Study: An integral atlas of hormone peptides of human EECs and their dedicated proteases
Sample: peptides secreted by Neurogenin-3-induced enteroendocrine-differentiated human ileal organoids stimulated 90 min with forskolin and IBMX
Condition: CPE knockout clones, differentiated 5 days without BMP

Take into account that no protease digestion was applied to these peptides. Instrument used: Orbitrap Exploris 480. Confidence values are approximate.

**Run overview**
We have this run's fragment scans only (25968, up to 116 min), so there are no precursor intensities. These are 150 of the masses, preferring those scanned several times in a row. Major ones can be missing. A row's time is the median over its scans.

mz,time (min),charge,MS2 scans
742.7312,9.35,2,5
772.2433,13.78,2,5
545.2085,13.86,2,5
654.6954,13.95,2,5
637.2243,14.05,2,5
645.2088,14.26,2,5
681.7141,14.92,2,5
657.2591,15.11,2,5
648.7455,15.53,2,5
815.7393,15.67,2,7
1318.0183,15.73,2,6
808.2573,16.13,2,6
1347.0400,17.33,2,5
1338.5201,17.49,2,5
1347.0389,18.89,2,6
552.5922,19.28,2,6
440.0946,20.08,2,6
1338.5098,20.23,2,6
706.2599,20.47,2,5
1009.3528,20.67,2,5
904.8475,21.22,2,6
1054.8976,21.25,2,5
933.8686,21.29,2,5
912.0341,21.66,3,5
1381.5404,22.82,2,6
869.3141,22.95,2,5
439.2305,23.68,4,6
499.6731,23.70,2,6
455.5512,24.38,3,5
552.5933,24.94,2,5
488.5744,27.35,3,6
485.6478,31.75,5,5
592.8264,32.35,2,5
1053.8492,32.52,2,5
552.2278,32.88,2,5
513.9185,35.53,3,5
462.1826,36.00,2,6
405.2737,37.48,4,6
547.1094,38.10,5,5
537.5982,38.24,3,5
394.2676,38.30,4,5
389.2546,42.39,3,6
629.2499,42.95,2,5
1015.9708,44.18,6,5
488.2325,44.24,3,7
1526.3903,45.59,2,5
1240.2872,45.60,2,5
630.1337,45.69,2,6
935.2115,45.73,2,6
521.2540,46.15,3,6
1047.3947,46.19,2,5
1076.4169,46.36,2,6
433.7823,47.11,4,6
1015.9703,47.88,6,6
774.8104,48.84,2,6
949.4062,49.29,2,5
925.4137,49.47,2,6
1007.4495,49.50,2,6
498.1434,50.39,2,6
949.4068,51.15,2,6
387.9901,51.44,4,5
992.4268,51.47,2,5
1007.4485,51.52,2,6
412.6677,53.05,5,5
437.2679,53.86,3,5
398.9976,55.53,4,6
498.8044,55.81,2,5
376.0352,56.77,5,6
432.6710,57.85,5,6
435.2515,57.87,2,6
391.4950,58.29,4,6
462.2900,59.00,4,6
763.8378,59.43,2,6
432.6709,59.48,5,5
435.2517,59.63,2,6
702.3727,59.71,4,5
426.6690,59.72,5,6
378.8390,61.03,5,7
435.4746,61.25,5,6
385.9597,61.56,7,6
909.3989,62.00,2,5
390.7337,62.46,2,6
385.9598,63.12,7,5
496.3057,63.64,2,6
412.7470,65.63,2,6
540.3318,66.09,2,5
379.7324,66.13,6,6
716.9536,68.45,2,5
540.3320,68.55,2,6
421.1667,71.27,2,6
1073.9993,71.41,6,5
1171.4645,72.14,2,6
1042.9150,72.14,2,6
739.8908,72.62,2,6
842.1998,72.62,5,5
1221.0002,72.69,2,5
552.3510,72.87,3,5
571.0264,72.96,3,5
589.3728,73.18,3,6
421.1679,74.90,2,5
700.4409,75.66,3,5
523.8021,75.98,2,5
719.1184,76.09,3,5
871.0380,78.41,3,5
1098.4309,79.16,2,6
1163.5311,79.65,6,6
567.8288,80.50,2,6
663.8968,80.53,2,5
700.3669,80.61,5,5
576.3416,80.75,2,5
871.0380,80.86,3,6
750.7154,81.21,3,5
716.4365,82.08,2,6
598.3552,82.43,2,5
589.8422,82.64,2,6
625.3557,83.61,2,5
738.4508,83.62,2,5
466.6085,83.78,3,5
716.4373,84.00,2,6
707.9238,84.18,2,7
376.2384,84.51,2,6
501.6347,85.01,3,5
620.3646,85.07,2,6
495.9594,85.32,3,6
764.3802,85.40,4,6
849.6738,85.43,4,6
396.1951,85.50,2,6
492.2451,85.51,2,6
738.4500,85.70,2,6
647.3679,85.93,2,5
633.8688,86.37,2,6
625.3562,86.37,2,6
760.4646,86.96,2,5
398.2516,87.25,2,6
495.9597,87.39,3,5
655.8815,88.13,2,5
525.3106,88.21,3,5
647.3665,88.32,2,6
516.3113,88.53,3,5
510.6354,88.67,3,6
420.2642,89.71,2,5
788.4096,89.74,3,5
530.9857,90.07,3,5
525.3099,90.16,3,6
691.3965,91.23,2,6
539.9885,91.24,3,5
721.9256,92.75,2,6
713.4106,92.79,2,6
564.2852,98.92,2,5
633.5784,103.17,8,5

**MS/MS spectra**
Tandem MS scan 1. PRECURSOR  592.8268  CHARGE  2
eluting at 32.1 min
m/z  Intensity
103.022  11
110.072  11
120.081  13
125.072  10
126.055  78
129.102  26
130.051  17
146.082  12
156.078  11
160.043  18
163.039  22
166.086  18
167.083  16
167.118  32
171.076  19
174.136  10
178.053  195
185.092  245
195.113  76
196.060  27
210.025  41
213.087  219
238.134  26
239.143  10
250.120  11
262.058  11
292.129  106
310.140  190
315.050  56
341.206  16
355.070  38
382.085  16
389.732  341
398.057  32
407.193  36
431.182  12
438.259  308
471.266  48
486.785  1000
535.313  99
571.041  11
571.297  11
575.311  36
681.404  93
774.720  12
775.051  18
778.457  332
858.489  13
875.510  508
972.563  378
Peaks accounted for:
y9(2+) 486.785
y8 875.510
y9 972.563
y7(2+) 389.732
y7 778.457
y8(2+) 438.259
a2 185.092
b2 213.087
b3 310.140
b3-H2O 292.129
y10(2+) 535.313
y6 681.404
internal PP 195.113
y4 471.266
b4 407.193
internal PP-CO 167.118
y6(2+) 341.206
y8-NH3 858.489
y1 174.136
Leading candidate: DPPPPPLPAER-[-0.9840] 99%

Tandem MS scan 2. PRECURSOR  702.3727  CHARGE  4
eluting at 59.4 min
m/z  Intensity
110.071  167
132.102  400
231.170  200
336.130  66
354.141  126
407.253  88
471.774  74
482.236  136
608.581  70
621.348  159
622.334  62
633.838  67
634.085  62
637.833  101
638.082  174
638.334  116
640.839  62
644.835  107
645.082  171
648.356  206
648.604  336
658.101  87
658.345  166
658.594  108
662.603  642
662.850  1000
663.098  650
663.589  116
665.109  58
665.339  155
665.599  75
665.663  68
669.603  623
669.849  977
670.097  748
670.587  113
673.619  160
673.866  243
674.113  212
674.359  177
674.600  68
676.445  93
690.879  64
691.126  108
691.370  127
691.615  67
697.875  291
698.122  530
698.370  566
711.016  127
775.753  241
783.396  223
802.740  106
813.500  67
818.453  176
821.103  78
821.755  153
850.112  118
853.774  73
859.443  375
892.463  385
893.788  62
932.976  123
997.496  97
Peaks accounted for:
y12-H2O(2+) 669.849
prec-NH3(4+) iso1 698.370
prec-NH3(4+) 698.122
y1 132.102
b23(3+) 892.463
b22(3+) 859.443
y22(4+) iso1 648.604
prec-H2O(4+) 697.875
y23(4+) iso1 673.866
y20(3+) 775.753
b13(2+) 783.396
y23(4+) iso2 674.113
y22(4+) 648.356
y2 231.170
y23(4+) iso3 674.359
y21(3+) 818.453
imm. H 110.071
y23(4+) 673.619
y11(2+) 621.348
b17(3+) 665.339
b21(3+) 821.755
b4 482.236
b18(3+) 711.016
b3 354.141
b16(2+) 932.976
b20(3+) 802.740
b17(2+) 997.496
y6 676.445
y7(2+) 407.253
y8(2+) 471.774
y7 813.500
b3-H2O 336.130
Leading candidate: DTHKSEIAHRFKDLGEEHFKGLVL 90%

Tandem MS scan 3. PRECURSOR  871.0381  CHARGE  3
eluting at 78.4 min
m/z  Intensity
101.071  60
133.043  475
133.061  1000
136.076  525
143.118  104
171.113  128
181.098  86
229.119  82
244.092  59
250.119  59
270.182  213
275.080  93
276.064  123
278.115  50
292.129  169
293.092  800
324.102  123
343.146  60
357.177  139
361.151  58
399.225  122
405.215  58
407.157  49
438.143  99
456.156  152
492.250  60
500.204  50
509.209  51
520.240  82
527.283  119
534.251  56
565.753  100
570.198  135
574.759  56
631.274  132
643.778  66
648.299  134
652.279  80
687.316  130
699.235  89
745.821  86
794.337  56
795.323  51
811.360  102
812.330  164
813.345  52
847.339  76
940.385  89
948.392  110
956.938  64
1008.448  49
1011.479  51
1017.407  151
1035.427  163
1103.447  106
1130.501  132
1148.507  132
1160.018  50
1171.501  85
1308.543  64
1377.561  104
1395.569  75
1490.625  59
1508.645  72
Peaks accounted for:
y1 133.061
y2 293.092
imm. Y 136.076
imm. C(cam) 133.043
b3 270.182
internal YQ 292.129
y6 812.330
b9 1035.427
y3 456.156
b9-H2O 1017.407
internal VEQ 357.177
y4 570.198
b10 1148.507
b10-H2O 1130.501
b6 687.316
b2 171.113
y2-NH3 276.064
internal YC[+57.0215] 324.102
b4 399.225
b5 527.283
b8 948.392
y8 1103.447
a2 143.118
b12-H2O 1377.561
y3-H2O 438.143
y2-H2O 275.080
y7 940.385
y5 699.235
internal VE 229.119
internal LENY 520.240
b7 847.339
b12 1395.569
b13 1508.645
b11 1308.543
imm. Q 101.071
internal SLYQ 492.250
internal EN 244.092
internal NY-CO 250.119
internal LYQ 405.215
internal NY 278.115
internal ENY 407.157
Leading candidate: GIVEQC[+57.0215]C[+57.0215]TSIC[+57.0215]SLYQLENYC[+57.0215]N 99%

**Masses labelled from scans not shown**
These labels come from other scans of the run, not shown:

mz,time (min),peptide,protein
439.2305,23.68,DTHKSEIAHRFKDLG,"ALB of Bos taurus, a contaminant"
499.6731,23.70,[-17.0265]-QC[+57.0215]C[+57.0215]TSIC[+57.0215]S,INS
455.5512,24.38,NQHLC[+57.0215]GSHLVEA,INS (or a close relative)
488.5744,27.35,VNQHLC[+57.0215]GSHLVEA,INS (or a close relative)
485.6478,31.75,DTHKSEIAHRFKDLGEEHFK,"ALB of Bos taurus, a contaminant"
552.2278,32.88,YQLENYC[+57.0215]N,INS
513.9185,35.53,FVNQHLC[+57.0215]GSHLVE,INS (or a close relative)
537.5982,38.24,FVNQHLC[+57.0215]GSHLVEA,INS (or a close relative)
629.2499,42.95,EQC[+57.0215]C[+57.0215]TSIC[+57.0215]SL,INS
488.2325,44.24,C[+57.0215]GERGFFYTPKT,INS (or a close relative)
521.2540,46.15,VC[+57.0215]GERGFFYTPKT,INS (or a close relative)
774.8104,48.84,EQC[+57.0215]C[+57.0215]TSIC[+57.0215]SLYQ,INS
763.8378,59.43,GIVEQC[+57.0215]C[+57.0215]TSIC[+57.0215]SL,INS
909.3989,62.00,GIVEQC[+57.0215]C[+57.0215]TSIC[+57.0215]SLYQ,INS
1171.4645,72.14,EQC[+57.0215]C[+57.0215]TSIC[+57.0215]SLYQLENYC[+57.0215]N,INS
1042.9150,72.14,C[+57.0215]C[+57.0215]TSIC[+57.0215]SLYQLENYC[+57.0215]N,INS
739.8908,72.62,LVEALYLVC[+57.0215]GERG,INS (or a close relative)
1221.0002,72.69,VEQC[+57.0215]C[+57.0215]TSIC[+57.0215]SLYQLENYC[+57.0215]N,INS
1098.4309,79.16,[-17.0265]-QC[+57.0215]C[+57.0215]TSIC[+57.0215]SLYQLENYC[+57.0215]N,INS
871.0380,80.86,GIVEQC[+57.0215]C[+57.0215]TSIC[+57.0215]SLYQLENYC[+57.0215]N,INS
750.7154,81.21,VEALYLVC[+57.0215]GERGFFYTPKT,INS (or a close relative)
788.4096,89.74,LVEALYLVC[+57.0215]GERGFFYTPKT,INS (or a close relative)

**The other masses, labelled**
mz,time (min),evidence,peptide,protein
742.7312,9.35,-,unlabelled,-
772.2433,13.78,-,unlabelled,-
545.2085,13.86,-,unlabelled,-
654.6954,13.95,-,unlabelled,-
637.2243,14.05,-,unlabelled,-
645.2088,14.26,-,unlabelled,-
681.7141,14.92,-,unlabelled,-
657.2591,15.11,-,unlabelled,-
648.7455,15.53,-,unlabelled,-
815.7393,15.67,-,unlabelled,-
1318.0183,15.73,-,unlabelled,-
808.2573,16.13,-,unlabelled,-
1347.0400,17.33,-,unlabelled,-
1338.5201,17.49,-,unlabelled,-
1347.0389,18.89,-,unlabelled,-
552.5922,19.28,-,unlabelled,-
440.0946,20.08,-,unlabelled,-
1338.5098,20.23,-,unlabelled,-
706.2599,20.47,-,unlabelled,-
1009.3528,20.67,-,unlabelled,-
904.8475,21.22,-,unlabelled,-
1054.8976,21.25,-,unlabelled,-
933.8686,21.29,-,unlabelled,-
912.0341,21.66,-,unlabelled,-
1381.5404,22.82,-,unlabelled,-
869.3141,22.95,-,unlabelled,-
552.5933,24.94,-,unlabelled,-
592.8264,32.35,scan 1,DPPPPPLPAER-[-0.9840],LFNG
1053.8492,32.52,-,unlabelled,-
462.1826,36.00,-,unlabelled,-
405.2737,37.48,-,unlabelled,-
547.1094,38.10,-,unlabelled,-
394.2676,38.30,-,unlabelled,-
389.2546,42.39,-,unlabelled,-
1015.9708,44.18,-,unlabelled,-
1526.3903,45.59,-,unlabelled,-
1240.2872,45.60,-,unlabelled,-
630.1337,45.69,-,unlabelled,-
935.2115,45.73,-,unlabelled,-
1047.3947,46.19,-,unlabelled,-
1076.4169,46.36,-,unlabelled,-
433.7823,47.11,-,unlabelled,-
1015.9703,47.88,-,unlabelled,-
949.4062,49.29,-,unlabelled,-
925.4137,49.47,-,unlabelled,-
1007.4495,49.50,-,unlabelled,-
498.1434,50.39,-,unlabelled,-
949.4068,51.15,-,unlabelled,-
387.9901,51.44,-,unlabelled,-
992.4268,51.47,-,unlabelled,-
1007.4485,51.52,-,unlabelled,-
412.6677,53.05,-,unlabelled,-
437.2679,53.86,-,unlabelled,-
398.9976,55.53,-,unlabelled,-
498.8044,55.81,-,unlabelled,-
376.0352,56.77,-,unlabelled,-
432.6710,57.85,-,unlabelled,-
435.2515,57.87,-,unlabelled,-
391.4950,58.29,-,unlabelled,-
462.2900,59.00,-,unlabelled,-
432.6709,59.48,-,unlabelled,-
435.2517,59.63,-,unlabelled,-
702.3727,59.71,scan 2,DTHKSEIAHRFKDLGEEHFKGLVL,"ALB of Bos taurus, a contaminant"
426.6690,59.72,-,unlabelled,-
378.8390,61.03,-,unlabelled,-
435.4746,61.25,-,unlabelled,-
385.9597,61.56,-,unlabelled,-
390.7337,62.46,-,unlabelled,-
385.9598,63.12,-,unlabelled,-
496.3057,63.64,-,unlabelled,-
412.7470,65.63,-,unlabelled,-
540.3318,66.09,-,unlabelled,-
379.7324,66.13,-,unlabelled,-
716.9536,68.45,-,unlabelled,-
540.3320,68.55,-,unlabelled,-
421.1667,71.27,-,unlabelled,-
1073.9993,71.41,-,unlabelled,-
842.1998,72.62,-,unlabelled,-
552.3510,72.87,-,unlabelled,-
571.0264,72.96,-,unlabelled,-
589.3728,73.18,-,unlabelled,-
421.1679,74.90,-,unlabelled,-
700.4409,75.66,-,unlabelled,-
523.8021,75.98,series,"probably an ethoxylated polymer, in a series 44.026 Da apart in neutral mass",-
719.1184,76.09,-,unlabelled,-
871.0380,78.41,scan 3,GIVEQC[+57.0215]C[+57.0215]TSIC[+57.0215]SLYQLENYC[+57.0215]N,INS
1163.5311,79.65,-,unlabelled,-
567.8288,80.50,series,"probably an ethoxylated polymer, in a series 44.026 Da apart in neutral mass",-
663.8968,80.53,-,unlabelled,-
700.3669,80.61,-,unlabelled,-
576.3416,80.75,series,"probably an ethoxylated polymer, in a series 44.026 Da apart in neutral mass",-
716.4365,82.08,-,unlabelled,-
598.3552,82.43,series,"probably an ethoxylated polymer, in a series 44.026 Da apart in neutral mass",-
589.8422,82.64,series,"probably an ethoxylated polymer, in a series 44.026 Da apart in neutral mass",-
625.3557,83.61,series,"probably an ethoxylated polymer, in a series 44.026 Da apart in neutral mass",-
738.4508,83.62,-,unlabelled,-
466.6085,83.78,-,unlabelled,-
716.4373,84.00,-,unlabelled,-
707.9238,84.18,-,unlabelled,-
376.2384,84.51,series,"probably an ethoxylated polymer, in a series 44.026 Da apart in neutral mass",-
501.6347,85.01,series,"probably an ethoxylated polymer, in a series 44.026 Da apart in neutral mass",-
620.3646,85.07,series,"probably an ethoxylated polymer, in a series 44.026 Da apart in neutral mass",-
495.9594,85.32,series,"probably an ethoxylated polymer, in a series 44.026 Da apart in neutral mass",-
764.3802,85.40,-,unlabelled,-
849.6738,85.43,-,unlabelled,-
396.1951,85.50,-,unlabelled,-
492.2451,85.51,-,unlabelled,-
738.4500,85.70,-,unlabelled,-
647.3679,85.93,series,"probably an ethoxylated polymer, in a series 44.026 Da apart in neutral mass",-
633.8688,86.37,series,"probably an ethoxylated polymer, in a series 44.026 Da apart in neutral mass",-
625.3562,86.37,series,"probably an ethoxylated polymer, in a series 44.026 Da apart in neutral mass",-
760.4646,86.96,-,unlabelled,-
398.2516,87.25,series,"probably an ethoxylated polymer, in a series 44.026 Da apart in neutral mass",-
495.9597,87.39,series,"probably an ethoxylated polymer, in a series 44.026 Da apart in neutral mass",-
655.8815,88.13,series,"probably an ethoxylated polymer, in a series 44.026 Da apart in neutral mass",-
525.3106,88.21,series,"probably an ethoxylated polymer, in a series 44.026 Da apart in neutral mass",-
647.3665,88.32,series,"probably an ethoxylated polymer, in a series 44.026 Da apart in neutral mass",-
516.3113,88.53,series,"probably an ethoxylated polymer, in a series 44.026 Da apart in neutral mass",-
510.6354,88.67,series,"probably an ethoxylated polymer, in a series 44.026 Da apart in neutral mass",-
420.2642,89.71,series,"probably an ethoxylated polymer, in a series 44.026 Da apart in neutral mass",-
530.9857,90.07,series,"probably an ethoxylated polymer, in a series 44.026 Da apart in neutral mass",-
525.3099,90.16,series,"probably an ethoxylated polymer, in a series 44.026 Da apart in neutral mass",-
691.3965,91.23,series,"probably an ethoxylated polymer, in a series 44.026 Da apart in neutral mass",-
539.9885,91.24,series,"probably an ethoxylated polymer, in a series 44.026 Da apart in neutral mass",-
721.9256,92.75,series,"probably an ethoxylated polymer, in a series 44.026 Da apart in neutral mass",-
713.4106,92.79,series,"probably an ethoxylated polymer, in a series 44.026 Da apart in neutral mass",-
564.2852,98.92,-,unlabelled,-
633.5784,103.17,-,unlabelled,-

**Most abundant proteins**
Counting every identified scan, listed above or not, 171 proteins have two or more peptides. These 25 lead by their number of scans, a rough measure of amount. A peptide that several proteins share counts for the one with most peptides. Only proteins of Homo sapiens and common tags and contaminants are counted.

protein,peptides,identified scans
"Insulin (INS, P01308)",167,509
"Albumin (ALB, P02769, Bos taurus), a common contaminant",255,325
"Chromogranin-A (CHGA, P10645)",238,323
"Keratin, type II cytoskeletal 8 (KRT8, P05787)",121,132
"Secretogranin-1 (CHGB, P05060)",39,47
"Keratin, type I cytoskeletal 18 (KRT18, P05783)",32,38
"Somatostatin (SST, P61278)",31,36
"Glyceraldehyde-3-phosphate dehydrogenase (GAPDH, P04406)",30,33
"Ezrin (EZR, P15311)",24,25
"Retinoic acid-induced protein 3 (GPRC5A, Q8NFJ5)",16,25
"Pyruvate kinase PKM (PKM, P14618)",23,23
"Insulin-like growth factor-binding protein 3 (IGFBP3, P17936)",20,20
"Neuroendocrine protein 7B2 (SCG5, P05408)",13,18
"Prothymosin alpha (PTMA, P06454)",12,18
"FXYD domain-containing ion transport regulator 3 (FXYD3, Q14802)",13,16
"Large ribosomal subunit protein uL18 (RPL5, P46777)",15,15
"Actin, cytoplasmic 2 (ACTG1, P63261)",14,15
"Growth/differentiation factor 15 (GDF15, Q99988)",14,15
"Serotransferrin (TF, Q29443, Bos taurus), a common contaminant",12,15
"Beta-1,3-N-acetylglucosaminyltransferase lunatic fringe (LFNG, Q8NES3)",7,13
"Histone H2B type 1-C/E/F/G/I (H2BC4, P62807) (or a close relative)",12,12
"ProSAAS (PCSK1N, Q9UHG2)",9,12
"Polymeric immunoglobulin receptor (PIGR, P01833)",10,11
"Desmoglein-2 (DSG2, Q14126)",6,11
"Keratin, type I cytoskeletal 19 (KRT19, P08727)",10,10